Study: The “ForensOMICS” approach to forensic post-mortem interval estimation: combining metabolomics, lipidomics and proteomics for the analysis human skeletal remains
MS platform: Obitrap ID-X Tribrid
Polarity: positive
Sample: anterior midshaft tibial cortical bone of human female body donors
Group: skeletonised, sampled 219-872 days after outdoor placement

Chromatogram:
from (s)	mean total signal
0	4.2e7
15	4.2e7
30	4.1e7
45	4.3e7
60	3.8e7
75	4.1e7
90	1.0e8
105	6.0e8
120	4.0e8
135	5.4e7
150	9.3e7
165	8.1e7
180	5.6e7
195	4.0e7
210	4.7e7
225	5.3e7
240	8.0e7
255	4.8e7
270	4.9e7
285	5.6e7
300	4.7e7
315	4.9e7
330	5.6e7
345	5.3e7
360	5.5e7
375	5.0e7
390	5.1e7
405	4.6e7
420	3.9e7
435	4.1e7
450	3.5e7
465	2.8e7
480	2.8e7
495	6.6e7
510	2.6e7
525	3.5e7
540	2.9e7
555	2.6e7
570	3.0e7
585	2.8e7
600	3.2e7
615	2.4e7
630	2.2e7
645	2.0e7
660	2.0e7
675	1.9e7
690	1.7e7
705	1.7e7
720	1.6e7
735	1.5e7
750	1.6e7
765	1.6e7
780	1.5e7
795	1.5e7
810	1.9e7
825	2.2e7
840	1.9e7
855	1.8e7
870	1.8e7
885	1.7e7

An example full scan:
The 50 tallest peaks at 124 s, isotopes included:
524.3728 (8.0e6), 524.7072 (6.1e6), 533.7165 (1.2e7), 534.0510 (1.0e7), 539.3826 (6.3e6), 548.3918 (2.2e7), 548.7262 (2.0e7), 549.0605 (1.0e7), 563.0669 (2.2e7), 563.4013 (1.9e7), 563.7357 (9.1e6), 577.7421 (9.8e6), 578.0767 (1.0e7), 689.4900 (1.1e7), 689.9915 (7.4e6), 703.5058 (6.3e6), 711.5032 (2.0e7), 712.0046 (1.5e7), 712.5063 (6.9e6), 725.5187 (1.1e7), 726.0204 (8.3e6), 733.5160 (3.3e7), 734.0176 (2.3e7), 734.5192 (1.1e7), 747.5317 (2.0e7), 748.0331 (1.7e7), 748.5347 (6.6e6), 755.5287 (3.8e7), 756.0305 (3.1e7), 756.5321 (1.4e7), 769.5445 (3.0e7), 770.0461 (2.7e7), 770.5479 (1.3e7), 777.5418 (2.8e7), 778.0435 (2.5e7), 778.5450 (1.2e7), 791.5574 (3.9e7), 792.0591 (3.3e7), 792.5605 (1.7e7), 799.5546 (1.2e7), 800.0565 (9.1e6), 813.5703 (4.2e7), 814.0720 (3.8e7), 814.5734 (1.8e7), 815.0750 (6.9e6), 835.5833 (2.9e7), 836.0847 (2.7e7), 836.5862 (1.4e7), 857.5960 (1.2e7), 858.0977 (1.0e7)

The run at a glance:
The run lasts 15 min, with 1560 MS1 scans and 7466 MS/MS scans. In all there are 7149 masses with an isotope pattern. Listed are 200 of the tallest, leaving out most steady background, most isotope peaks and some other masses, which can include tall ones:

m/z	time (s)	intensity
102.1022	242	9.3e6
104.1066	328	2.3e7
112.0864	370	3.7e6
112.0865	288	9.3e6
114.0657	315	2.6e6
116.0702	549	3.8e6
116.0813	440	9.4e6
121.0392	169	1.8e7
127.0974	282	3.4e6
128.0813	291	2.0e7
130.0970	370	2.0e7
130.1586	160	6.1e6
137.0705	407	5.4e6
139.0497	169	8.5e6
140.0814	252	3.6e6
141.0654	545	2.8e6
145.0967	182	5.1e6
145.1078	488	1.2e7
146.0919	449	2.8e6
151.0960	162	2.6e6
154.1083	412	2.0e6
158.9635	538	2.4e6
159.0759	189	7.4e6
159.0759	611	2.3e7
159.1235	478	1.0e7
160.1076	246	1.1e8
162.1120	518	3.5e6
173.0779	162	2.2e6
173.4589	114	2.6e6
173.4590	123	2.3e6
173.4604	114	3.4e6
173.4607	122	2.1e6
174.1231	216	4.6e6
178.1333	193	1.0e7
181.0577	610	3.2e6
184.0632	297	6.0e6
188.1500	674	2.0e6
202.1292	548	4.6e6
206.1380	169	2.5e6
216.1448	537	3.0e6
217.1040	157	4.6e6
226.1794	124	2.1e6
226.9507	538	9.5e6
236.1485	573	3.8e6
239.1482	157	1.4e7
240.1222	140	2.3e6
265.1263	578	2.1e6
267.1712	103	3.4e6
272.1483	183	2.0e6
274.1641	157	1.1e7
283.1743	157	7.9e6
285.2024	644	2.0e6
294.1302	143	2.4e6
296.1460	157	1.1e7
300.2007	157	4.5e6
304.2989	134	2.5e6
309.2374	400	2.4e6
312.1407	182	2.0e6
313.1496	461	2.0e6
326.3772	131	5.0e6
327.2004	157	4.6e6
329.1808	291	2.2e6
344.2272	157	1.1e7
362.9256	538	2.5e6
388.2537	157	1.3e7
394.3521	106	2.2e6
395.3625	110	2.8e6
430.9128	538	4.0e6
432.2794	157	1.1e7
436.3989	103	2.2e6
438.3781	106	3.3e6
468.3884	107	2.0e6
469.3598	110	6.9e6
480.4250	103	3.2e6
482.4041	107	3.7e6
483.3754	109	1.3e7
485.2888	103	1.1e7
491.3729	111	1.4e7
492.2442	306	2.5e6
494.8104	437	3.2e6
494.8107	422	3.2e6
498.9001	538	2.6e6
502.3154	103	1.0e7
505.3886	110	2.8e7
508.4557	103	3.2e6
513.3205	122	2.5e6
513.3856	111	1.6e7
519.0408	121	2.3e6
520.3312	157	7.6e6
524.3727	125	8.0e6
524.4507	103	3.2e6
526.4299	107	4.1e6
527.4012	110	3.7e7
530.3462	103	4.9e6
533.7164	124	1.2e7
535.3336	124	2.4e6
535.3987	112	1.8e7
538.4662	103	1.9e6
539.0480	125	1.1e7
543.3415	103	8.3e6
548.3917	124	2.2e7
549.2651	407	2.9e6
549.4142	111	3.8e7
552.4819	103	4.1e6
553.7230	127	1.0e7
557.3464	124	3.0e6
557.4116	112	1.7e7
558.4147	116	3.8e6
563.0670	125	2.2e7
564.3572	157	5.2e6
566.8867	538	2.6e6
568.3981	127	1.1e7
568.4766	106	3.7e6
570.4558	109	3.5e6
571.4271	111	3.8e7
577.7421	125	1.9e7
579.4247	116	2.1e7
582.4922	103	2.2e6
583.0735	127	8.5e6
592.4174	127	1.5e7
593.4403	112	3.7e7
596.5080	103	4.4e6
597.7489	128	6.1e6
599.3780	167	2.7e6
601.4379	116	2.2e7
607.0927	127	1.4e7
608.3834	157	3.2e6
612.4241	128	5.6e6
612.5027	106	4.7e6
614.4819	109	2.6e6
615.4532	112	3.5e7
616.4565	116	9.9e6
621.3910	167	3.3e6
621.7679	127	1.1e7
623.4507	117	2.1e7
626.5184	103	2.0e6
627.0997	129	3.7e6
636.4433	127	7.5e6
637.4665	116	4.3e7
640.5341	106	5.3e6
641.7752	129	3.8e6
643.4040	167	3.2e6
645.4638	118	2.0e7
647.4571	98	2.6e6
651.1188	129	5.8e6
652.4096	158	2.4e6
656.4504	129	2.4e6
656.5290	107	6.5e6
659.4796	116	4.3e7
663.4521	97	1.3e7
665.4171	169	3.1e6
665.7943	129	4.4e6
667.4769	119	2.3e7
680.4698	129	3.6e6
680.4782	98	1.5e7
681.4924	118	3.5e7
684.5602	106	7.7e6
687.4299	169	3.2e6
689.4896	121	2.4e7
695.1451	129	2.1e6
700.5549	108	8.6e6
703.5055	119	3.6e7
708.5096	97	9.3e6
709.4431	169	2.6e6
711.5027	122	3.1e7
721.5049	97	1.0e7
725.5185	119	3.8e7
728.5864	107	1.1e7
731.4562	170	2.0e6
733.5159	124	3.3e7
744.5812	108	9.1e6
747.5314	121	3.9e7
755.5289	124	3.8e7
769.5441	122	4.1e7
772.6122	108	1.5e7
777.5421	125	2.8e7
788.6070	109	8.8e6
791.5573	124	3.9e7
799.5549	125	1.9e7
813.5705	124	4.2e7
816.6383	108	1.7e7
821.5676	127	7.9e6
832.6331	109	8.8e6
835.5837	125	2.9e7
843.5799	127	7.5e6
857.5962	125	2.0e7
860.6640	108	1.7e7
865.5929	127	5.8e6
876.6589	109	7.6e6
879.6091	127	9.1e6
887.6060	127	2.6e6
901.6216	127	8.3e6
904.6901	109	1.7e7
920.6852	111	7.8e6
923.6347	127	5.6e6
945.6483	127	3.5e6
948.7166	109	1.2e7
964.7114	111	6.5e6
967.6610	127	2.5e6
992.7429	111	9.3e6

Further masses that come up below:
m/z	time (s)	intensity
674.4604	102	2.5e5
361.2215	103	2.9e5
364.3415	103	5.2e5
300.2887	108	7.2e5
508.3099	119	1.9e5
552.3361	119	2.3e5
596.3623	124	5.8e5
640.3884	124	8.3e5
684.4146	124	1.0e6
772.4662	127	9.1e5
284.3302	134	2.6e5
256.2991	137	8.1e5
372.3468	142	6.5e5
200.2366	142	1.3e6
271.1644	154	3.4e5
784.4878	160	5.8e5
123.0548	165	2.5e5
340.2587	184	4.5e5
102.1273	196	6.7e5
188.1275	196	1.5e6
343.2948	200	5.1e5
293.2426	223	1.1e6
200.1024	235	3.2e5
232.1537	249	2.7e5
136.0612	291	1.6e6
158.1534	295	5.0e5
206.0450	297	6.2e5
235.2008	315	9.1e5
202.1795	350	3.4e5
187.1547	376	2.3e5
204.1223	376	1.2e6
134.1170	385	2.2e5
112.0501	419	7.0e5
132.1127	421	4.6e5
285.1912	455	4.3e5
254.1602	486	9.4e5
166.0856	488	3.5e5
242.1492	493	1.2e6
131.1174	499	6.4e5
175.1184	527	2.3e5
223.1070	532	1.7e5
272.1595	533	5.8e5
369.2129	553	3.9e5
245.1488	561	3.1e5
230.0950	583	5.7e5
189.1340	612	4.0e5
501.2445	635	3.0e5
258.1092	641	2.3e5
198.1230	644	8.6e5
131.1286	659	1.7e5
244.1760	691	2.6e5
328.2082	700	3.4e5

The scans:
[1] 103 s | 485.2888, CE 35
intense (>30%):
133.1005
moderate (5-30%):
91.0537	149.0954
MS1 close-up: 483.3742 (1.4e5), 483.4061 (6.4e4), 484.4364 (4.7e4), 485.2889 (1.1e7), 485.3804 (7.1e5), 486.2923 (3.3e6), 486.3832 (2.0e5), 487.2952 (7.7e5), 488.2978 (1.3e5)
C29H40O6, [M+H]+: CCCc1ccc(C2OC(C(O)CO)C3OC(c4ccc(CCC)cc4)OC(CCC)C3O2)cc1 or an isomer (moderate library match).
Fragment ions:
- 149.0954 C10H13O+
- 133.1005 C10H13+
- 91.0537 C7H7+

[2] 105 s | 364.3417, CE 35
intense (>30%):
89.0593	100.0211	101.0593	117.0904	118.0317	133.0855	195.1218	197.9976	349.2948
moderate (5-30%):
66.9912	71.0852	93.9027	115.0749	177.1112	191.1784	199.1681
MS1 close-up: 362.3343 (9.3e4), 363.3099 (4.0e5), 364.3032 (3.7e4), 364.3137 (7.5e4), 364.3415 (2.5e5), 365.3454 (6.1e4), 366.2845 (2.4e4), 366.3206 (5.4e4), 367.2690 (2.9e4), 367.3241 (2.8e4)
Tentatively 2-[2-(2-tetradecoxyethoxy)ethoxy]ethanol, CCCCCCCCCCCCCCOCCOCCOCCO or a related isomer (C20H42O4, [M+NH4]+). This ion alone may not settle the call. (p = 0.51).
Fragment ions:
- 199.1681 C12H23O2+
- 191.1784 C14H23+
- 117.0904 C6H13O2+
- 115.0749 C6H11O2+
- 101.0593 C5H9O2+
- 71.0852 C5H11+

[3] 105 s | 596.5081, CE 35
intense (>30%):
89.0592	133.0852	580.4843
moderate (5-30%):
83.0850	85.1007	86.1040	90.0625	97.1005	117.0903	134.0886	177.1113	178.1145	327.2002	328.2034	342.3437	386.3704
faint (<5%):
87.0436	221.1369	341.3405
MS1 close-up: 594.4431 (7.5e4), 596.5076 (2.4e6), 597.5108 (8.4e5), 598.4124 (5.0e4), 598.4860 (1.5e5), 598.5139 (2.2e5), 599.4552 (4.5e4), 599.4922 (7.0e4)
Tentatively CCCCCCCCCCCCCCCCCCOCCOCCOCCOCCOCCOCCOCCO or a related isomer (C32H66O8, [M+NH4]+). (p = 0.51).
Structure candidates for C32H66O8 [M+NH4]+, most likely first:
- CCCCCCCCCCCCCCCCCCOCCOCCOCCOCCOCCOCCOCCO 47%
- other 53%
Fragment ions:
- 327.2002 C14H31O8+
- 117.0903 C6H13O2+
- 97.1005 C7H13+
- 87.0436 C4H7O2+
- 85.1007 C6H13+
- 83.0850 C6H11+

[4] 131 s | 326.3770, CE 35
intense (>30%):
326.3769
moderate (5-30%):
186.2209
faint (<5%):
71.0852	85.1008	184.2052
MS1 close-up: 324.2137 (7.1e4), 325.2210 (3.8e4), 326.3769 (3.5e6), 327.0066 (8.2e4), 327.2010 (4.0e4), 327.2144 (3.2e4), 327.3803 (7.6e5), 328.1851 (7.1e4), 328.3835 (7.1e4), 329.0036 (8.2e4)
Tentatively Didecyl-dimethylammonium, CCCCCCCCCC[N+](C)(C)CCCCCCCCCC or a related isomer (C22H48N, [M]+). (p = 0.60). Class: Organonitrogen compounds.
Fragment ions:
- 326.3769 C22H48N+ (precursor)
- 186.2209 C12H28N+
- 184.2052 C12H26N+
- 85.1008 C6H13+
- 71.0852 C5H11+

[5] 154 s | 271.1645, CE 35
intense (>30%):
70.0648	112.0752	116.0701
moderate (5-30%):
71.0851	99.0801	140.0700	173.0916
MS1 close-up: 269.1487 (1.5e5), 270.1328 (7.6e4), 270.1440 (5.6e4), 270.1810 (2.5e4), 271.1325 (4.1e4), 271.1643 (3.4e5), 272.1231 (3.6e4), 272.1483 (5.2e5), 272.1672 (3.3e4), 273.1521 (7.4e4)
Tentatively 1-[2-(hexanoylamino)acetyl]pyrrolidine-2-carboxylic acid, CCCCCC(=O)NCC(=O)N1CCCC1C(=O)O or a related isomer (C13H22N2O4, [M+H]+). (p = 0.51).
Fragment ions:
- 173.0916 C7H13N2O3+ (C6H10O lost)
- 140.0700 C7H10NO2+
- 116.0701 C5H10NO2+
- 112.0752 C6H10NO+
- 99.0801 C6H11O+
- 71.0851 C5H11+
- 70.0648 C4H8N+

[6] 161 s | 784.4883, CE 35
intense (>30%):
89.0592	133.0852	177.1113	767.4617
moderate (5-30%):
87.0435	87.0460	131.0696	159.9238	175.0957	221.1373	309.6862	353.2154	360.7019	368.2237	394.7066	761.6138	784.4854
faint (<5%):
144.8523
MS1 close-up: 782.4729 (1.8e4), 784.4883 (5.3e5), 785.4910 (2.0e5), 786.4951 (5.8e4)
[M+NH4]+ of C34H70O18, probably HO-PEG17-OH, OCCOCCOCCOCCOCCOCCOCCOCCOCCOCCOCCOCCOCCOCCOCCOCCOCCO. (p = 0.84). Class: Organooxygen compounds.
Structure candidates for C34H70O18 [M+NH4]+, most likely first:
- HO-PEG17-OH, OCCOCCOCCOCCOCCOCCOCCOCCOCCOCCOCCOCCOCCOCCOCCOCCOCCO 84%
- other 16%
Fragment ions:
- 784.4854 C34H74NO18+ (precursor)
- 767.4617 C34H71O18+ (NH3 lost)
- 353.2154 C16H33O8+
- 221.1373 C10H21O5+
- 177.1113 C8H17O4+
- 175.0957 C8H15O4+
- 133.0852 C6H13O3+
- 131.0696 C6H11O3+
- 89.0592 C4H9O2+
- 87.0435 C4H7O2+

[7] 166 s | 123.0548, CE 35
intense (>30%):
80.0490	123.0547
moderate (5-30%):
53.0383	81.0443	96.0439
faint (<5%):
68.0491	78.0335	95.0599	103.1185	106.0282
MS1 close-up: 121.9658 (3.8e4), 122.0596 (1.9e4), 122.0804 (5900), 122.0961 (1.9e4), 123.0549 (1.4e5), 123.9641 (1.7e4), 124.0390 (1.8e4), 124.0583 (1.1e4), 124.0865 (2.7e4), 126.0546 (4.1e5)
[M+H]+ of Nicotinamide (C6H6N2O); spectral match. NC(=O)c1cccnc1.
Fragment ions:
- 123.0547 C6H7N2O+ (precursor)
- 106.0282 C6H4NO+ (NH3 lost)
- 96.0439 C5H6NO+ (HCN lost)
- 80.0490 C5H6N+ (HNCO lost)
- 78.0335 C5H4N+ (CH3NO lost)
- 68.0491 C4H6N+ (C2HNO lost)
- 53.0383 C4H5+ (C2H2N2O lost)

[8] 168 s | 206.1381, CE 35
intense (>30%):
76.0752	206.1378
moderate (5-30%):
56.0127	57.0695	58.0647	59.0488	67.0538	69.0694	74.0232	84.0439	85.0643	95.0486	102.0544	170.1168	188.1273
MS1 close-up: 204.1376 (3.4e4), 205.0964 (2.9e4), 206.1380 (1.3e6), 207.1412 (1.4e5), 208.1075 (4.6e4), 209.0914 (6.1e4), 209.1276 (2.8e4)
Level 2: Dexpanthenol | C9H19NO4 | [M+H]+ | CC(C)(CO)C(O)C(=O)NCCCO.
Fragment ions:
- 206.1378 C9H20NO4+ (precursor)
- 188.1273 C9H18NO3+ (H2O lost)
- 170.1168 C9H16NO2+ (2 H2O lost)
- 102.0544 C4H8NO2+
- 95.0486 C6H7O+
- 85.0643 C5H9O+
- 84.0439 C4H6NO+
- 76.0752 C3H10NO+
- 74.0232 C2H4NO2+
- 69.0694 C5H9+
- 67.0538 C5H7+
- 59.0488 C3H7O+
- 58.0647 C3H8N+
- 57.0695 C4H9+
- 56.0127 C2H2NO+

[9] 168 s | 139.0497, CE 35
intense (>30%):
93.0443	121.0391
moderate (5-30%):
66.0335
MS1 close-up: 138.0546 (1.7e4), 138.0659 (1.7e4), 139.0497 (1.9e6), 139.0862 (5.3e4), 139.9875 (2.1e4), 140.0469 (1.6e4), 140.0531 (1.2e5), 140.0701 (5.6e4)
[M+H]+ of C6H6N2O2; probably Urocanic acid, O=C(O)C=Cc1cnc[nH]1 or a near isomer. (p = 0.74).
Structure candidates for C6H6N2O2 [M+H]+, most likely first:
- Urocanic acid, O=C(O)C=Cc1cnc[nH]1 39%
- other 61%
Fragment ions:
- 121.0391 C6H5N2O+ (H2O lost)
- 93.0443 C5H5N2+ (CH2O2 lost)
- 66.0335 C4H4N+ (C2H3NO2 lost)

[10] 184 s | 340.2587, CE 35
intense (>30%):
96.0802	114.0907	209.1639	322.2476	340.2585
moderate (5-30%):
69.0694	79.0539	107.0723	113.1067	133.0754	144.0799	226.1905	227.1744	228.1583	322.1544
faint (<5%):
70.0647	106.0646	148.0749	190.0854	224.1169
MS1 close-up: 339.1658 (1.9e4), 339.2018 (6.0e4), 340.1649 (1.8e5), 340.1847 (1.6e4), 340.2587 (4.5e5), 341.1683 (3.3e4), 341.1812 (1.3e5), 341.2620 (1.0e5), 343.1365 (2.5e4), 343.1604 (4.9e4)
[M+H]+ of C18H33N3O3, probably O=C1CCCCCNC(=O)CCCCCNC(=O)CCCCCN1. (p = 0.73).
Structure candidates for C18H33N3O3 [M+H]+, most likely first:
- O=C1CCCCCNC(=O)CCCCCNC(=O)CCCCCN1 73%
- other 27%
Fragment ions:
- 340.2585 C18H34N3O3+ (precursor)
- 322.2476 C18H32N3O2+ (H2O lost)
- 228.1583 C12H22NO3+
- 227.1744 C12H23N2O2+
- 226.1905 C12H24N3O+
- 209.1639 C12H21N2O+
- 148.0749 C9H10NO+
- 144.0799 C10H10N+
- 133.0754 C8H9N2+
- 114.0907 C6H12NO+
- 113.1067 C6H13N2+
- 107.0723 C7H9N+•
- 106.0646 C7H8N+
- 96.0802 C6H10N+
- 79.0539 C6H7+
- 70.0647 C4H8N+
- 69.0694 C5H9+

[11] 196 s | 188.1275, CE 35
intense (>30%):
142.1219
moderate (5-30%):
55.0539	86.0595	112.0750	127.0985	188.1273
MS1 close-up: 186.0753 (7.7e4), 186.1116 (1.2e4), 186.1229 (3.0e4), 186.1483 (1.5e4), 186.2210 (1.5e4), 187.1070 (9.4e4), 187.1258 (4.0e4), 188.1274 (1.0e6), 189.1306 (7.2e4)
[M+H]+ of C9H17NO3; probably 4-methyl-2-(2-oxopropylamino)pentanoic acid, CC(=O)CNC(CC(C)C)C(=O)O or a near isomer. (p = 0.73). Class: Carboxylic acids and derivatives.
Fragment ions:
- 188.1273 C9H18NO3+ (precursor)
- 142.1219 C8H16NO+ (CH2O2 lost)
- 112.0750 C6H10NO+ (C3H8O2 lost)
- 86.0595 C4H8NO+
- 55.0539 C4H7+

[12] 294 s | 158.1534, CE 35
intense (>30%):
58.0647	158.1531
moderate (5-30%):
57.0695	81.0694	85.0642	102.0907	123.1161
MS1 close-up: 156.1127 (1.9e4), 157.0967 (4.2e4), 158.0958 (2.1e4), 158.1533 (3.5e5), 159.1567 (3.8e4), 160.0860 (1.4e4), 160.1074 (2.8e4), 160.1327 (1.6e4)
[M+H]+ of C9H19NO, probably 2,2,6,6-Tetramethyl-4-piperidinol, CC1(C)CC(O)CC(C)(C)N1. (p = 0.76).
Structure candidates for C9H19NO [M+H]+, most likely first:
- 2,2,6,6-Tetramethyl-4-piperidinol, CC1(C)CC(O)CC(C)(C)N1 76%
- other 24%
Fragment ions:
- 158.1531 C9H20NO+ (precursor)
- 123.1161 C9H15+ (H2O + NH3 lost)
- 102.0907 C5H12NO+ (C4H8 lost)
- 85.0642 C5H9O+ (C4H11N lost)
- 81.0694 C6H9+
- 58.0647 C3H8N+
- 57.0695 C4H9+

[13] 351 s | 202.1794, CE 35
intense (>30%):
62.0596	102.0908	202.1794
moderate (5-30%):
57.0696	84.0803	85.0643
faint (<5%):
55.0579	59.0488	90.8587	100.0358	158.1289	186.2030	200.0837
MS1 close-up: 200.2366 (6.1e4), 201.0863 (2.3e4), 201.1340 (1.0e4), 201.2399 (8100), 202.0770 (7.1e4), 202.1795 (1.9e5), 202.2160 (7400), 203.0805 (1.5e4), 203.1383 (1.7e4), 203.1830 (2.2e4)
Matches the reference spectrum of 4-Hydroxy-1-(2-hydroxyethyl)-2,2,6,6-tetramethylpiperidine. Formula C11H23NO2, ion [M+H]+, structure CC1(C)CC(O)CC(C)(C)N1CCO.
Fragment ions:
- 202.1794 C11H24NO2+ (precursor)
- 102.0908 C5H12NO+
- 85.0643 C5H9O+
- 84.0803 C5H10N+ tetrahydropyridinium (piperidine type)
- 62.0596 C2H8NO+
- 59.0488 C3H7O+
- 57.0696 C4H9+

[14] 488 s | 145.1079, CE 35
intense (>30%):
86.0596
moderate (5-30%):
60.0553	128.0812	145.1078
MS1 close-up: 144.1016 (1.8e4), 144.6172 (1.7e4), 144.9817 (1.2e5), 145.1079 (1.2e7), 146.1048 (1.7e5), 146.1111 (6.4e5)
[M+H]+ of C5H12N4O, probably 4-guanidinobutanamide, NC(=O)CCCN=C(N)N. (p = 0.82).
Structure candidates for C5H12N4O [M+H]+, most likely first:
- 4-guanidinobutanamide, NC(=O)CCCN=C(N)N 82%
- other 18%
Fragment ions:
- 145.1078 C5H13N4O+ (precursor)
- 128.0812 C5H10N3O+ (NH3 lost)
- 86.0596 C4H8NO+ (CH5N3 lost)

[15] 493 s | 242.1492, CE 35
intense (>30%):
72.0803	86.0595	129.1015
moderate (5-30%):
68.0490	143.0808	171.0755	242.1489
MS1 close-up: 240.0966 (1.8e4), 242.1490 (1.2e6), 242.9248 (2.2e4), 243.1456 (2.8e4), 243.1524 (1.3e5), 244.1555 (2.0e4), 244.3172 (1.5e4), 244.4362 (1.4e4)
[M+H]+ of C11H19N3O3; probably O=C(NCC(=O)N1CCCC1)C1CC(O)CN1 or a near isomer. (p = 0.77).
Fragment ions:
- 242.1489 C11H20N3O3+ (precursor)
- 171.0755 C7H11N2O3+ (C4H9N lost)
- 143.0808 C6H11N2O2+ (C5H9NO lost)
- 129.1015 C6H13N2O+
- 86.0595 C4H8NO+
- 72.0803 C4H10N+
- 68.0490 C4H6N+

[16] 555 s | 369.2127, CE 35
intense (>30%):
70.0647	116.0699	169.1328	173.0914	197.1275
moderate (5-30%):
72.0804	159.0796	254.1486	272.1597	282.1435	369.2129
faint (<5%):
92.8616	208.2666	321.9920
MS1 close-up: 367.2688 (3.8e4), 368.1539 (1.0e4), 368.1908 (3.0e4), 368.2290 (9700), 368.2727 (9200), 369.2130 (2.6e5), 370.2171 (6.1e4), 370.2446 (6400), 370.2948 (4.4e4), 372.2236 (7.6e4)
[M+H]+ of C17H28N4O5; probably Pro-Val-Gly-Pro, CC(C)C(NC(=O)C1CCCN1)C(=O)NCC(=O)N1CCCC1C(=O)O or a near isomer. (p = 0.73).
Fragment ions:
- 369.2129 C17H29N4O5+ (precursor)
- 282.1435 C13H20N3O4+ (C4H9NO lost)
- 272.1597 C12H22N3O4+ (C5H7NO lost)
- 254.1486 C12H20N3O3+
- 197.1275 C10H17N2O2+
- 173.0914 C7H13N2O3+
- 169.1328 C9H17N2O+
- 159.0796 C11H11O+
- 116.0699 C5H10NO2+
- 72.0804 C4H10N+
- 70.0647 C4H8N+

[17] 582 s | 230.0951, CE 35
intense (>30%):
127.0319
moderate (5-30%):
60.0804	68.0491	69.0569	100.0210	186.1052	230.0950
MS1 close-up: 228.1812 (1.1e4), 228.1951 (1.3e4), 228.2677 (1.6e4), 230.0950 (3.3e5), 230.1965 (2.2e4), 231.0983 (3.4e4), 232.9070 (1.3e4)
C9H15N3O2S, seen as [M+H]+. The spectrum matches Ergothioneine, C[N+](C)(C)C(Cc1cnc([S-])[nH]1)C(=O)O (MSI level 2).
Fragment ions:
- 230.0950 C9H16N3O2S+ (precursor)
- 186.1052 C8H16N3S+ (CO2 lost)
- 127.0319 C5H7N2S+
- 100.0210 C4H6NS+
- 68.0491 C4H6N+
- 60.0804 C3H10N+ protonated trimethylamine

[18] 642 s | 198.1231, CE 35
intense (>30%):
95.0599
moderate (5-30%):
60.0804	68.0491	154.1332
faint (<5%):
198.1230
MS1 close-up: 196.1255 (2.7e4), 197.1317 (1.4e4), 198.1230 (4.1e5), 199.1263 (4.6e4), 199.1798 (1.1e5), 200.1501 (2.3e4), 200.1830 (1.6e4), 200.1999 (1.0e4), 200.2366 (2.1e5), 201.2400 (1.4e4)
[M+H]+ of C9H15N3O2, probably Hercynine, C[N+](C)(C)C(Cc1cnc[nH]1)C(=O)[O-]. (p = 0.71).
Structure candidates for C9H15N3O2 [M+H]+, most likely first:
- Hercynine, C[N+](C)(C)C(Cc1cnc[nH]1)C(=O)[O-] 71%
- other 29%
Fragment ions:
- 198.1230 C9H16N3O2+ (precursor)
- 154.1332 C8H16N3+ (CO2 lost)
- 95.0599 C5H7N2+
- 68.0491 C4H6N+
- 60.0804 C3H10N+ protonated trimethylamine

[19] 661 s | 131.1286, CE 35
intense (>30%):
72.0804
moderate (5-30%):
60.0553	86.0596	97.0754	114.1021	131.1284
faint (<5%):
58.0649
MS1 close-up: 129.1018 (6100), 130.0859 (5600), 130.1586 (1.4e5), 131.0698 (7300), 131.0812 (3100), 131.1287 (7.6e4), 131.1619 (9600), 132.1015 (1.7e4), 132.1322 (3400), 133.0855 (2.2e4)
C5H14N4, seen as [M+H]+; assigned to Agmatine, N=C(N)NCCCCN. (p = 0.94).
Structure candidates for C5H14N4 [M+H]+, most likely first:
- Agmatine, N=C(N)NCCCCN 94%
- other 6%
Fragment ions:
- 131.1284 C5H15N4+ (precursor)
- 114.1021 C5H12N3+ (NH3 lost)
- 72.0804 C4H10N+ (CH5N3 lost)
- 58.0649 C3H8N+ (C2H7N3 lost)

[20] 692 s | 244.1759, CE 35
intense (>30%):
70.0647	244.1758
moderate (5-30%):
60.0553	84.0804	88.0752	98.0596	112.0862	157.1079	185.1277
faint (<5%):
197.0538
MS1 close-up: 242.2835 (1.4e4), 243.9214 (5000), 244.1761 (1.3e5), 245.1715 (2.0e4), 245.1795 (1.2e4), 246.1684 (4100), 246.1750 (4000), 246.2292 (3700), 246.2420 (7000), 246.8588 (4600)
[M+H]+ of C10H21N5O2; best candidate, uncertain: 2-[(4S)-4-amino-5-morpholin-4-yl-5-oxopentyl]guanidine, NC(N)=NCCCC(N)C(=O)N1CCOCC1. (p = 0.61).
Structure candidates for C10H21N5O2 [M+H]+, most likely first:
- 2-[(4S)-4-amino-5-morpholin-4-yl-5-oxopentyl]guanidine, NC(N)=NCCCC(N)C(=O)N1CCOCC1 61%
- NC(N)=NCCCC(N)C(=O)N1CCC(O)C1 (in silico) 4%
- other 35%
Fragment ions:
- 244.1758 C10H22N5O2+ (precursor)
- 185.1277 C9H17N2O2+ (CH5N3 lost)
- 157.1079 C6H13N4O+ (C4H9NO lost)
- 112.0862 C5H10N3+
- 98.0596 C5H8NO+
- 88.0752 C4H10NO+
- 84.0804 C5H10N+
- 70.0647 C4H8N+

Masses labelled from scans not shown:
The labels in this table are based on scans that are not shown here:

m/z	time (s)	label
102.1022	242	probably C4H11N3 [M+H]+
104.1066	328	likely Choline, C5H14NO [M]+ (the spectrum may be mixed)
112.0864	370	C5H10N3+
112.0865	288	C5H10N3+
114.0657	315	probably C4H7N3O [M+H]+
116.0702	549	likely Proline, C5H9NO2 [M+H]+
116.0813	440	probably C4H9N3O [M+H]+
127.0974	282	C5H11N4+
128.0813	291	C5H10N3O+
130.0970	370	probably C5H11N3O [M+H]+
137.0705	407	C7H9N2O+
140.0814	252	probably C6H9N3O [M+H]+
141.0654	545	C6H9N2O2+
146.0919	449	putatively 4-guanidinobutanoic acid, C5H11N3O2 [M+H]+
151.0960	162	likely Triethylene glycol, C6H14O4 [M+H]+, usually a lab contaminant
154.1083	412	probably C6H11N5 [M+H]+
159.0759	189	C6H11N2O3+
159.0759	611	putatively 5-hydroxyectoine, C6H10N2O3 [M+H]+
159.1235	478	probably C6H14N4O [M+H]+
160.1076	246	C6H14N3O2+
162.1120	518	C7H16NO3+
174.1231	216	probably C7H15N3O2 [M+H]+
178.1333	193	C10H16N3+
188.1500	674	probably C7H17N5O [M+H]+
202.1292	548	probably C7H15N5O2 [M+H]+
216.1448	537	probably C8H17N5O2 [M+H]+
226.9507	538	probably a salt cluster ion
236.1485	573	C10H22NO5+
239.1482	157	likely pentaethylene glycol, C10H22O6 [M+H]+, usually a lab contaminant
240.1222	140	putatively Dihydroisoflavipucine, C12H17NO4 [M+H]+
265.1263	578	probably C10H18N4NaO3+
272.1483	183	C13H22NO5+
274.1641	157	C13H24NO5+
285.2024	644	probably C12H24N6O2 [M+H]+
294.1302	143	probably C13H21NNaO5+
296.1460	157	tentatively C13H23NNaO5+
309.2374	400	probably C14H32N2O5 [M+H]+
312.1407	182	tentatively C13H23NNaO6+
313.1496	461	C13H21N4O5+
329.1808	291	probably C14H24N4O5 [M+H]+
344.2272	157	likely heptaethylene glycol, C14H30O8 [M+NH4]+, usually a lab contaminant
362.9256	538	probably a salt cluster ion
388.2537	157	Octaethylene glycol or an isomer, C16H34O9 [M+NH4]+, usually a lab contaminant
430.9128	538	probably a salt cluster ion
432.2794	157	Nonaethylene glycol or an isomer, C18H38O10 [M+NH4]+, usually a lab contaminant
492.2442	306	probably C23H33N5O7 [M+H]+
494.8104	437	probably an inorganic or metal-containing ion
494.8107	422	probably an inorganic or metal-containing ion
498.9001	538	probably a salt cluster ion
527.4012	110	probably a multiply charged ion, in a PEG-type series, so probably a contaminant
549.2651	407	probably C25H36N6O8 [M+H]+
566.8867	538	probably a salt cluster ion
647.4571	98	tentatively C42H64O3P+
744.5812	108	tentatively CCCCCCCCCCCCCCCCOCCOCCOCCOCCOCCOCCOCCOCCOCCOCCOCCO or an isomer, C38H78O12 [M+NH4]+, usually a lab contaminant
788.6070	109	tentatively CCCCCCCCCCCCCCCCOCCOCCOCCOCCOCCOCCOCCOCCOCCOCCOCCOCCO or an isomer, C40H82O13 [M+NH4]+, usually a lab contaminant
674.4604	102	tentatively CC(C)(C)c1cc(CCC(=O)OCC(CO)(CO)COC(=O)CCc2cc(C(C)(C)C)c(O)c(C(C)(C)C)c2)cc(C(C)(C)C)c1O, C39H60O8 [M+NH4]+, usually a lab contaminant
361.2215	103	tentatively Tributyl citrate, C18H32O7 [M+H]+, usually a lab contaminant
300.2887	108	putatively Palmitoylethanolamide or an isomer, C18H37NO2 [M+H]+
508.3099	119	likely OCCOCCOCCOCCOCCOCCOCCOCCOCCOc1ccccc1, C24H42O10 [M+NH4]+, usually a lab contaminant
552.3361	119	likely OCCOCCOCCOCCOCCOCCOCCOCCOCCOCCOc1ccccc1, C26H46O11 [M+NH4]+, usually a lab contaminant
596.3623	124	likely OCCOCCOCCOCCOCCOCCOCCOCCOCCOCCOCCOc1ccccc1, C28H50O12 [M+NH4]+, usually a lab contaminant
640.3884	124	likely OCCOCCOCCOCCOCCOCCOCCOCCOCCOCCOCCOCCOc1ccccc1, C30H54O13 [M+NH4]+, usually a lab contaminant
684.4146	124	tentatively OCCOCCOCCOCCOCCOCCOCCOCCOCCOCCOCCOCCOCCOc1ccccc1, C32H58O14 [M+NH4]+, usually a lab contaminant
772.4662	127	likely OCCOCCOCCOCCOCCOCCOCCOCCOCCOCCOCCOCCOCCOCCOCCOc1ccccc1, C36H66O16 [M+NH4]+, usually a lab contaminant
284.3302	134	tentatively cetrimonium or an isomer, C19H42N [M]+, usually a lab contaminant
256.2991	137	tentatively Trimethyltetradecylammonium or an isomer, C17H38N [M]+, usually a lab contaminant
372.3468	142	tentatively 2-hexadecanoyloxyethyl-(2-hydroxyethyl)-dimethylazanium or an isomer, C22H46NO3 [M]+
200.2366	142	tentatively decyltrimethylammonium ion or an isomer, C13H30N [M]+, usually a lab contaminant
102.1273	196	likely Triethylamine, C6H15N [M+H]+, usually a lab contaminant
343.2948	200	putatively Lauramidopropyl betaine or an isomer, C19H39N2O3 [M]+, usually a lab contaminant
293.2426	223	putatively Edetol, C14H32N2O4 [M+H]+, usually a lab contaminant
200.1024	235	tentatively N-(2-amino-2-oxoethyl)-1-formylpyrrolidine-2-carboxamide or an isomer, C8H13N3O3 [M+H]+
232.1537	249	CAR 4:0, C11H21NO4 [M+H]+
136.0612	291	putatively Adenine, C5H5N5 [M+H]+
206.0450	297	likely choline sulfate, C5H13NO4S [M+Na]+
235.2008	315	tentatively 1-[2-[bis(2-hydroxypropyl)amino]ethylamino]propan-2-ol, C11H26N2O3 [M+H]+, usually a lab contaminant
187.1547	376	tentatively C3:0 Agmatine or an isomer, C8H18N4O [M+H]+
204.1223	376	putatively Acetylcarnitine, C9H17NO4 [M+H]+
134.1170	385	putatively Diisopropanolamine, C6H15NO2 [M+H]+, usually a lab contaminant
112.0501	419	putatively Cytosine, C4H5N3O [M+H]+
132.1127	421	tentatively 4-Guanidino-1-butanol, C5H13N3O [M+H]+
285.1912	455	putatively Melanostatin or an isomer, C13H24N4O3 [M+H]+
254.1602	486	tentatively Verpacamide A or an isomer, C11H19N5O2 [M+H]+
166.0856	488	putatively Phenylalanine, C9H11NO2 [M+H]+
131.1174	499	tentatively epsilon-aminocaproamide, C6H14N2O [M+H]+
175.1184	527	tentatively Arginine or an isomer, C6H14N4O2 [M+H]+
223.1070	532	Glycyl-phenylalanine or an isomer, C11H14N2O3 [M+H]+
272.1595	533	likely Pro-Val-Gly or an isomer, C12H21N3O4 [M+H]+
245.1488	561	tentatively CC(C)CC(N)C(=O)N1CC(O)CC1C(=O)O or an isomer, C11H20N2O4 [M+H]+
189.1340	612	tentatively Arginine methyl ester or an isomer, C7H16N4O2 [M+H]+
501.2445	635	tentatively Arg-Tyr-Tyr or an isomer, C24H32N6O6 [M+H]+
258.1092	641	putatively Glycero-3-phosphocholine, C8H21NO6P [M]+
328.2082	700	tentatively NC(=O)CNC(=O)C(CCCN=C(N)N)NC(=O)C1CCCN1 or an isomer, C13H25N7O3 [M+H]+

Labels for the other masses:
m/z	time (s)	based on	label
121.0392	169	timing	probably [M+H-H2O]+ of the molecule that gives 139.0497 (likely Urocanic acid or an isomer)
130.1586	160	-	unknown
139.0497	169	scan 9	likely Urocanic acid or an isomer, C6H6N2O2 [M+H]+
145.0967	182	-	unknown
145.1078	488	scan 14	likely 4-guanidinobutanamide, C5H12N4O [M+H]+
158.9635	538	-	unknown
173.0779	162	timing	probably [M+Na]+ of the molecule that gives 151.0960 (likely Triethylene glycol), usually a lab contaminant
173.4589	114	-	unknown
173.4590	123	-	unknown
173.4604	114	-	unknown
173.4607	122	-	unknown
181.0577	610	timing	probably [M+Na]+ of the molecule that gives 159.0759 (putatively 5-hydroxyectoine)
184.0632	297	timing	probably [M+H]+ of the molecule that gives 206.0450 (likely choline sulfate)
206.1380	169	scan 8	putatively Dexpanthenol, C9H19NO4 [M+H]+
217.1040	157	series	probably a PEG-type polymer or detergent, in a series with steps of C2H4O
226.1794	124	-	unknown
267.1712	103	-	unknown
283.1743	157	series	probably a PEG-type polymer or detergent, in a series with steps of C2H4O
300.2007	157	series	probably a PEG-type polymer or detergent, in a series with steps of C2H4O
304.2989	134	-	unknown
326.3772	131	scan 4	tentatively Didecyl-dimethylammonium or an isomer, C22H48N [M]+, usually a lab contaminant
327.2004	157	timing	probably [M+H]+ of the molecule that gives 344.2272 (likely heptaethylene glycol), usually a lab contaminant
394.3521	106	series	probably a PEG-type polymer or detergent, in a series with steps of C2H4O
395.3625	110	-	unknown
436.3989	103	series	probably a PEG-type polymer or detergent, in a series with steps of C2H4O
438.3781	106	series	probably a PEG-type polymer or detergent, in a series with steps of C2H4O
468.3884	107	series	probably a PEG-type polymer or detergent, in a series with steps of C2H4O
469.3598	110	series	probably a PEG-type polymer or detergent, in a series with steps of C2H4O
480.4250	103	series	probably a PEG-type polymer or detergent, in a series with steps of C2H4O
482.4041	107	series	probably a PEG-type polymer or detergent, in a series with steps of C2H4O
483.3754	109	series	probably a PEG-type polymer or detergent, in a series with steps of C2H4O
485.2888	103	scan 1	tentatively CCCc1ccc(C2OC(C(O)CO)C3OC(c4ccc(CCC)cc4)OC(CCC)C3O2)cc1 or an isomer, C29H40O6 [M+H]+
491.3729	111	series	probably a PEG-type polymer or detergent, in a series with steps of C2H4O
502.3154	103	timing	probably [M+NH4]+ of the molecule that gives 485.2888 (C29H40O6)
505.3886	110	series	probably a PEG-type polymer or detergent, in a series with steps of C2H4O
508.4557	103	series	probably a PEG-type polymer or detergent, in a series with steps of C2H4O
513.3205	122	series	probably a PEG-type polymer or detergent, in a series with steps of C2H4O
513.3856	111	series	probably a PEG-type polymer or detergent, in a series with steps of C2H4O
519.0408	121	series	probably a PEG-type polymer or detergent, in a series with steps of C2H4O
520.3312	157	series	probably a PEG-type polymer or detergent, in a series with steps of C2H4O
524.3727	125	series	probably a PEG-type polymer or detergent, in a series with steps of C2H4O
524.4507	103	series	probably a PEG-type polymer or detergent, in a series with steps of C2H4O
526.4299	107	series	probably a PEG-type polymer or detergent, in a series with steps of C2H4O
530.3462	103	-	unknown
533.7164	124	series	probably a PEG-type polymer or detergent, in a series with steps of C2H4O
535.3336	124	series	probably a PEG-type polymer or detergent, in a series with steps of C2H4O
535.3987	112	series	probably a PEG-type polymer or detergent, in a series with steps of C2H4O
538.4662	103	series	probably a PEG-type polymer or detergent, in a series with steps of C2H4O
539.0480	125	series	probably a PEG-type polymer or detergent, in a series with steps of C2H4O
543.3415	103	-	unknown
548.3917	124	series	probably a PEG-type polymer or detergent, in a series with steps of C2H4O
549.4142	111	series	probably a PEG-type polymer or detergent, in a series with steps of C2H4O
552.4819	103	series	probably a PEG-type polymer or detergent, in a series with steps of C2H4O
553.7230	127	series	probably a PEG-type polymer or detergent, in a series with steps of C2H4O
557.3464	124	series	probably a PEG-type polymer or detergent, in a series with steps of C2H4O
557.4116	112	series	probably a PEG-type polymer or detergent, in a series with steps of C2H4O
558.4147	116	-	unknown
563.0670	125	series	probably a PEG-type polymer or detergent, in a series with steps of C2H4O
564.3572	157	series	probably a PEG-type polymer or detergent, in a series with steps of C2H4O
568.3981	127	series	probably a PEG-type polymer or detergent, in a series with steps of C2H4O
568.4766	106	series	probably a PEG-type polymer or detergent, in a series with steps of C2H4O
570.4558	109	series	probably a PEG-type polymer or detergent, in a series with steps of C2H4O
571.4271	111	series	probably a PEG-type polymer or detergent, in a series with steps of C2H4O
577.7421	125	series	probably a PEG-type polymer or detergent, in a series with steps of C2H4O
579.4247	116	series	probably a PEG-type polymer or detergent, in a series with steps of C2H4O
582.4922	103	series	probably a PEG-type polymer or detergent, in a series with steps of C2H4O
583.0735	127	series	probably a PEG-type polymer or detergent, in a series with steps of C2H4O
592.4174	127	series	probably a PEG-type polymer or detergent, in a series with steps of C2H4O
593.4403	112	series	probably a PEG-type polymer or detergent, in a series with steps of C2H4O
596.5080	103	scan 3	tentatively CCCCCCCCCCCCCCCCCCOCCOCCOCCOCCOCCOCCOCCO or an isomer, C32H66O8 [M+NH4]+, usually a lab contaminant
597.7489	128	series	probably a PEG-type polymer or detergent, in a series with steps of C2H4O
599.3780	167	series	probably a PEG-type polymer or detergent, in a series with steps of C2H4O
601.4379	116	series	probably a PEG-type polymer or detergent, in a series with steps of C2H4O
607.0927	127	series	probably a PEG-type polymer or detergent, in a series with steps of C2H4O
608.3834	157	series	probably a PEG-type polymer or detergent, in a series with steps of C2H4O
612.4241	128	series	probably a PEG-type polymer or detergent, in a series with steps of C2H4O
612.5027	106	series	probably a PEG-type polymer or detergent, in a series with steps of C2H4O
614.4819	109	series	probably a PEG-type polymer or detergent, in a series with steps of C2H4O
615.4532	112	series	probably a PEG-type polymer or detergent, in a series with steps of C2H4O
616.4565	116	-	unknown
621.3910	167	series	probably a PEG-type polymer or detergent, in a series with steps of C2H4O
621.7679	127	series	probably a PEG-type polymer or detergent, in a series with steps of C2H4O
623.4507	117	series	probably a PEG-type polymer or detergent, in a series with steps of C2H4O
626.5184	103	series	probably a PEG-type polymer or detergent, in a series with steps of C2H4O
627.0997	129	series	probably a PEG-type polymer or detergent, in a series with steps of C2H4O
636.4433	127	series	probably a PEG-type polymer or detergent, in a series with steps of C2H4O
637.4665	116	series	probably a PEG-type polymer or detergent, in a series with steps of C2H4O
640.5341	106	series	probably a PEG-type polymer or detergent, in a series with steps of C2H4O
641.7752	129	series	probably a PEG-type polymer or detergent, in a series with steps of C2H4O
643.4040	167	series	probably a PEG-type polymer or detergent, in a series with steps of C2H4O
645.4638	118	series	probably a PEG-type polymer or detergent, in a series with steps of C2H4O
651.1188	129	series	probably a PEG-type polymer or detergent, in a series with steps of C2H4O
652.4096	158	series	probably a PEG-type polymer or detergent, in a series with steps of C2H4O
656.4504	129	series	probably a PEG-type polymer or detergent, in a series with steps of C2H4O
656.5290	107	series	probably a PEG-type polymer or detergent, in a series with steps of C2H4O
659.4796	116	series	probably a PEG-type polymer or detergent, in a series with steps of C2H4O
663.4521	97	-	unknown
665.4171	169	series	probably a PEG-type polymer or detergent, in a series with steps of C2H4O
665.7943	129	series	probably a PEG-type polymer or detergent, in a series with steps of C2H4O
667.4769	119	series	probably a PEG-type polymer or detergent, in a series with steps of C2H4O
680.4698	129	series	probably a PEG-type polymer or detergent, in a series with steps of C2H4O
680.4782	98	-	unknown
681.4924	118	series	probably a PEG-type polymer or detergent, in a series with steps of C2H4O
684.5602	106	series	probably a PEG-type polymer or detergent, in a series with steps of C2H4O
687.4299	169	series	probably a PEG-type polymer or detergent, in a series with steps of C2H4O
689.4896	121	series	probably a PEG-type polymer or detergent, in a series with steps of C2H4O
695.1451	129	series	probably a PEG-type polymer or detergent, in a series with steps of C2H4O
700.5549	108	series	probably a PEG-type polymer or detergent, in a series with steps of C2H4O
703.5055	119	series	probably a PEG-type polymer or detergent, in a series with steps of C2H4O
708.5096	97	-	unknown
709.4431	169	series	probably a PEG-type polymer or detergent, in a series with steps of C2H4O
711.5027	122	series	probably a PEG-type polymer or detergent, in a series with steps of C2H4O
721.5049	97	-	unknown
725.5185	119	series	probably a PEG-type polymer or detergent, in a series with steps of C2H4O
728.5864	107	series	probably a PEG-type polymer or detergent, in a series with steps of C2H4O
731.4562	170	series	probably a PEG-type polymer or detergent, in a series with steps of C2H4O
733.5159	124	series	probably a PEG-type polymer or detergent, in a series with steps of C2H4O
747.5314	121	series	probably a PEG-type polymer or detergent, in a series with steps of C2H4O
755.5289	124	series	probably a PEG-type polymer or detergent, in a series with steps of C2H4O
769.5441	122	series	probably a PEG-type polymer or detergent, in a series with steps of C2H4O
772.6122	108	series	probably a PEG-type polymer or detergent, in a series with steps of C2H4O
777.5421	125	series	probably a PEG-type polymer or detergent, in a series with steps of C2H4O
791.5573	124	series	probably a PEG-type polymer or detergent, in a series with steps of C2H4O
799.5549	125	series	probably a PEG-type polymer or detergent, in a series with steps of C2H4O
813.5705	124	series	probably a PEG-type polymer or detergent, in a series with steps of C2H4O
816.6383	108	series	probably a PEG-type polymer or detergent, in a series with steps of C2H4O
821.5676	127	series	probably a PEG-type polymer or detergent, in a series with steps of C2H4O
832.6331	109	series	probably a PEG-type polymer or detergent, in a series with steps of C2H4O
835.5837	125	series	probably a PEG-type polymer or detergent, in a series with steps of C2H4O
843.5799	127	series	probably a PEG-type polymer or detergent, in a series with steps of C2H4O
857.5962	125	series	probably a PEG-type polymer or detergent, in a series with steps of C2H4O
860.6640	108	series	probably a PEG-type polymer or detergent, in a series with steps of C2H4O
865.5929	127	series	probably a PEG-type polymer or detergent, in a series with steps of C2H4O
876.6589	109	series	probably a PEG-type polymer or detergent, in a series with steps of C2H4O
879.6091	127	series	probably a PEG-type polymer or detergent, in a series with steps of C2H4O
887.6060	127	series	probably a PEG-type polymer or detergent, in a series with steps of C2H4O
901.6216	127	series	probably a PEG-type polymer or detergent, in a series with steps of C2H4O
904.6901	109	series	probably a PEG-type polymer or detergent, in a series with steps of C2H4O
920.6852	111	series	probably a PEG-type polymer or detergent, in a series with steps of C2H4O
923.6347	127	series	probably a PEG-type polymer or detergent, in a series with steps of C2H4O
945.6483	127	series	probably a PEG-type polymer or detergent, in a series with steps of C2H4O
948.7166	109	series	probably a PEG-type polymer or detergent, in a series with steps of C2H4O
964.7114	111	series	probably a PEG-type polymer or detergent, in a series with steps of C2H4O
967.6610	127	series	probably a PEG-type polymer or detergent, in a series with steps of C2H4O
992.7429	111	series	probably a PEG-type polymer or detergent, in a series with steps of C2H4O
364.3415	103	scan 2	tentatively 2-[2-(2-tetradecoxyethoxy)ethoxy]ethanol or an isomer, C20H42O4 [M+NH4]+, usually a lab contaminant
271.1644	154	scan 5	tentatively 1-[2-(hexanoylamino)acetyl]pyrrolidine-2-carboxylic acid or an isomer, C13H22N2O4 [M+H]+
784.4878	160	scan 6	likely HO-PEG17-OH, C34H70O18 [M+NH4]+, usually a lab contaminant
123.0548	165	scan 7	putatively Nicotinamide, C6H6N2O [M+H]+
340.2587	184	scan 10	likely O=C1CCCCCNC(=O)CCCCCNC(=O)CCCCCN1, C18H33N3O3 [M+H]+, usually a lab contaminant
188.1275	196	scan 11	likely 4-methyl-2-(2-oxopropylamino)pentanoic acid or an isomer, C9H17NO3 [M+H]+
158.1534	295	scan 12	likely 2,2,6,6-Tetramethyl-4-piperidinol, C9H19NO [M+H]+, usually a lab contaminant
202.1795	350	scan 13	putatively 4-Hydroxy-1-(2-hydroxyethyl)-2,2,6,6-tetramethylpiperidine, C11H23NO2 [M+H]+, usually a lab contaminant
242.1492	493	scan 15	likely O=C(NCC(=O)N1CCCC1)C1CC(O)CN1 or an isomer, C11H19N3O3 [M+H]+
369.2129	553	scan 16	likely Pro-Val-Gly-Pro or an isomer, C17H28N4O5 [M+H]+
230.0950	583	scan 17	putatively Ergothioneine, C9H15N3O2S [M+H]+
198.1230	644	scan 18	likely Hercynine, C9H15N3O2 [M+H]+
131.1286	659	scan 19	Agmatine, C5H14N4 [M+H]+
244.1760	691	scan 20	tentatively 2-[(4S)-4-amino-5-morpholin-4-yl-5-oxopentyl]guanidine, C10H21N5O2 [M+H]+

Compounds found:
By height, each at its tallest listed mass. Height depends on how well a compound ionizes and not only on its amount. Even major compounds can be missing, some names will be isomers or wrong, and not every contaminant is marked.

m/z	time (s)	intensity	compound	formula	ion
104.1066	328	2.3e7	likely Choline (the spectrum may be mixed)	C5H14NO	[M]+
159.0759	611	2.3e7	putatively 5-hydroxyectoine	C6H10N2O3	[M+H]+
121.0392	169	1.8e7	likely Urocanic acid or an isomer	C6H6N2O2	probably [M+H-H2O]+
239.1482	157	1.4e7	likely pentaethylene glycol, usually a lab contaminant	C10H22O6	[M+H]+
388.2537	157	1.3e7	Octaethylene glycol or an isomer, usually a lab contaminant	C16H34O9	[M+NH4]+
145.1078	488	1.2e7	likely 4-guanidinobutanamide	C5H12N4O	[M+H]+
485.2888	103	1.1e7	tentatively CCCc1ccc(C2OC(C(O)CO)C3OC(c4ccc(CCC)cc4)OC(CCC)C3O2)cc1 or an isomer	C29H40O6	[M+H]+
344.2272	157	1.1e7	likely heptaethylene glycol, usually a lab contaminant	C14H30O8	[M+NH4]+
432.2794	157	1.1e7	Nonaethylene glycol or an isomer, usually a lab contaminant	C18H38O10	[M+NH4]+
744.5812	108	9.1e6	tentatively CCCCCCCCCCCCCCCCOCCOCCOCCOCCOCCOCCOCCOCCOCCOCCOCCO or an isomer, usually a lab contaminant	C38H78O12	[M+NH4]+
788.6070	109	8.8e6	tentatively CCCCCCCCCCCCCCCCOCCOCCOCCOCCOCCOCCOCCOCCOCCOCCOCCOCCO or an isomer, usually a lab contaminant	C40H82O13	[M+NH4]+
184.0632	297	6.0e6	likely choline sulfate	C5H13NO4S	probably [M+H]+
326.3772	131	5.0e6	tentatively Didecyl-dimethylammonium or an isomer, usually a lab contaminant	C22H48N	[M]+
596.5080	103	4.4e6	tentatively CCCCCCCCCCCCCCCCCCOCCOCCOCCOCCOCCOCCOCCO or an isomer, usually a lab contaminant	C32H66O8	[M+NH4]+
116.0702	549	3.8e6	likely Proline	C5H9NO2	[M+H]+
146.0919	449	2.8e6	putatively 4-guanidinobutanoic acid	C5H11N3O2	[M+H]+
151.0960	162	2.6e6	likely Triethylene glycol, usually a lab contaminant	C6H14O4	[M+H]+
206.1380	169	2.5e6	putatively Dexpanthenol	C9H19NO4	[M+H]+
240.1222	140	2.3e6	putatively Dihydroisoflavipucine	C12H17NO4	[M+H]+
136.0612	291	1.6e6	putatively Adenine	C5H5N5	[M+H]+
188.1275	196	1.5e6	likely 4-methyl-2-(2-oxopropylamino)pentanoic acid or an isomer	C9H17NO3	[M+H]+
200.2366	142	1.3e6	tentatively decyltrimethylammonium ion or an isomer, usually a lab contaminant	C13H30N	[M]+
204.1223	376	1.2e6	putatively Acetylcarnitine	C9H17NO4	[M+H]+
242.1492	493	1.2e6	likely O=C(NCC(=O)N1CCCC1)C1CC(O)CN1 or an isomer	C11H19N3O3	[M+H]+
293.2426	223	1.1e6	putatively Edetol, usually a lab contaminant	C14H32N2O4	[M+H]+
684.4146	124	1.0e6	tentatively OCCOCCOCCOCCOCCOCCOCCOCCOCCOCCOCCOCCOCCOc1ccccc1, usually a lab contaminant	C32H58O14	[M+NH4]+
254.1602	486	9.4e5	tentatively Verpacamide A or an isomer	C11H19N5O2	[M+H]+
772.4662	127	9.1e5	likely OCCOCCOCCOCCOCCOCCOCCOCCOCCOCCOCCOCCOCCOCCOCCOc1ccccc1, usually a lab contaminant	C36H66O16	[M+NH4]+
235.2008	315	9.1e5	tentatively 1-[2-[bis(2-hydroxypropyl)amino]ethylamino]propan-2-ol, usually a lab contaminant	C11H26N2O3	[M+H]+
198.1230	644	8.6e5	likely Hercynine	C9H15N3O2	[M+H]+
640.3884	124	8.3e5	likely OCCOCCOCCOCCOCCOCCOCCOCCOCCOCCOCCOCCOc1ccccc1, usually a lab contaminant	C30H54O13	[M+NH4]+
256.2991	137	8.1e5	tentatively Trimethyltetradecylammonium or an isomer, usually a lab contaminant	C17H38N	[M]+
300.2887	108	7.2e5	putatively Palmitoylethanolamide or an isomer	C18H37NO2	[M+H]+
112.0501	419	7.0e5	putatively Cytosine	C4H5N3O	[M+H]+
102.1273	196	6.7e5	likely Triethylamine, usually a lab contaminant	C6H15N	[M+H]+
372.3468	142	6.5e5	tentatively 2-hexadecanoyloxyethyl-(2-hydroxyethyl)-dimethylazanium or an isomer	C22H46NO3	[M]+
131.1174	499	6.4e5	tentatively epsilon-aminocaproamide	C6H14N2O	[M+H]+
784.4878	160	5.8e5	likely HO-PEG17-OH, usually a lab contaminant	C34H70O18	[M+NH4]+
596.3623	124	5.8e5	likely OCCOCCOCCOCCOCCOCCOCCOCCOCCOCCOCCOc1ccccc1, usually a lab contaminant	C28H50O12	[M+NH4]+
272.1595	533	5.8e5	likely Pro-Val-Gly or an isomer	C12H21N3O4	[M+H]+
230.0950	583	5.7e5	putatively Ergothioneine	C9H15N3O2S	[M+H]+
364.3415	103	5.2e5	tentatively 2-[2-(2-tetradecoxyethoxy)ethoxy]ethanol or an isomer, usually a lab contaminant	C20H42O4	[M+NH4]+
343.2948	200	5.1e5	putatively Lauramidopropyl betaine or an isomer, usually a lab contaminant	C19H39N2O3	[M]+
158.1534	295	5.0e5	likely 2,2,6,6-Tetramethyl-4-piperidinol, usually a lab contaminant	C9H19NO	[M+H]+
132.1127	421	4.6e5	tentatively 4-Guanidino-1-butanol	C5H13N3O	[M+H]+
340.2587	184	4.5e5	likely O=C1CCCCCNC(=O)CCCCCNC(=O)CCCCCN1, usually a lab contaminant	C18H33N3O3	[M+H]+
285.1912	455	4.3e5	putatively Melanostatin or an isomer	C13H24N4O3	[M+H]+
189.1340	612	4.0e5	tentatively Arginine methyl ester or an isomer	C7H16N4O2	[M+H]+
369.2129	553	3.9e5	likely Pro-Val-Gly-Pro or an isomer	C17H28N4O5	[M+H]+
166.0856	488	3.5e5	putatively Phenylalanine	C9H11NO2	[M+H]+
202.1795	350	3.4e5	putatively 4-Hydroxy-1-(2-hydroxyethyl)-2,2,6,6-tetramethylpiperidine, usually a lab contaminant	C11H23NO2	[M+H]+
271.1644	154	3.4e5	tentatively 1-[2-(hexanoylamino)acetyl]pyrrolidine-2-carboxylic acid or an isomer	C13H22N2O4	[M+H]+
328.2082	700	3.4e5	tentatively NC(=O)CNC(=O)C(CCCN=C(N)N)NC(=O)C1CCCN1 or an isomer	C13H25N7O3	[M+H]+
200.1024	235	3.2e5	tentatively N-(2-amino-2-oxoethyl)-1-formylpyrrolidine-2-carboxamide or an isomer	C8H13N3O3	[M+H]+
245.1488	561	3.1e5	tentatively CC(C)CC(N)C(=O)N1CC(O)CC1C(=O)O or an isomer	C11H20N2O4	[M+H]+
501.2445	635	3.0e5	tentatively Arg-Tyr-Tyr or an isomer	C24H32N6O6	[M+H]+
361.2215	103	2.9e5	tentatively Tributyl citrate, usually a lab contaminant	C18H32O7	[M+H]+
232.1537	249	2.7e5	CAR 4:0	C11H21NO4	[M+H]+
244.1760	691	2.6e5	tentatively 2-[(4S)-4-amino-5-morpholin-4-yl-5-oxopentyl]guanidine	C10H21N5O2	[M+H]+
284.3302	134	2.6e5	tentatively cetrimonium or an isomer, usually a lab contaminant	C19H42N	[M]+
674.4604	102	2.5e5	tentatively CC(C)(C)c1cc(CCC(=O)OCC(CO)(CO)COC(=O)CCc2cc(C(C)(C)C)c(O)c(C(C)(C)C)c2)cc(C(C)(C)C)c1O, usually a lab contaminant	C39H60O8	[M+NH4]+
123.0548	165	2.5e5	putatively Nicotinamide	C6H6N2O	[M+H]+
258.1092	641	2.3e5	putatively Glycero-3-phosphocholine	C8H21NO6P	[M]+
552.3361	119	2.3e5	likely OCCOCCOCCOCCOCCOCCOCCOCCOCCOCCOc1ccccc1, usually a lab contaminant	C26H46O11	[M+NH4]+
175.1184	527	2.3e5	tentatively Arginine or an isomer	C6H14N4O2	[M+H]+
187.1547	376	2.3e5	tentatively C3:0 Agmatine or an isomer	C8H18N4O	[M+H]+
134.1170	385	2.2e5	putatively Diisopropanolamine, usually a lab contaminant	C6H15NO2	[M+H]+
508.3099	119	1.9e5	likely OCCOCCOCCOCCOCCOCCOCCOCCOCCOc1ccccc1, usually a lab contaminant	C24H42O10	[M+NH4]+
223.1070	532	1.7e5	Glycyl-phenylalanine or an isomer	C11H14N2O3	[M+H]+
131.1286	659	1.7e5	Agmatine	C5H14N4	[M+H]+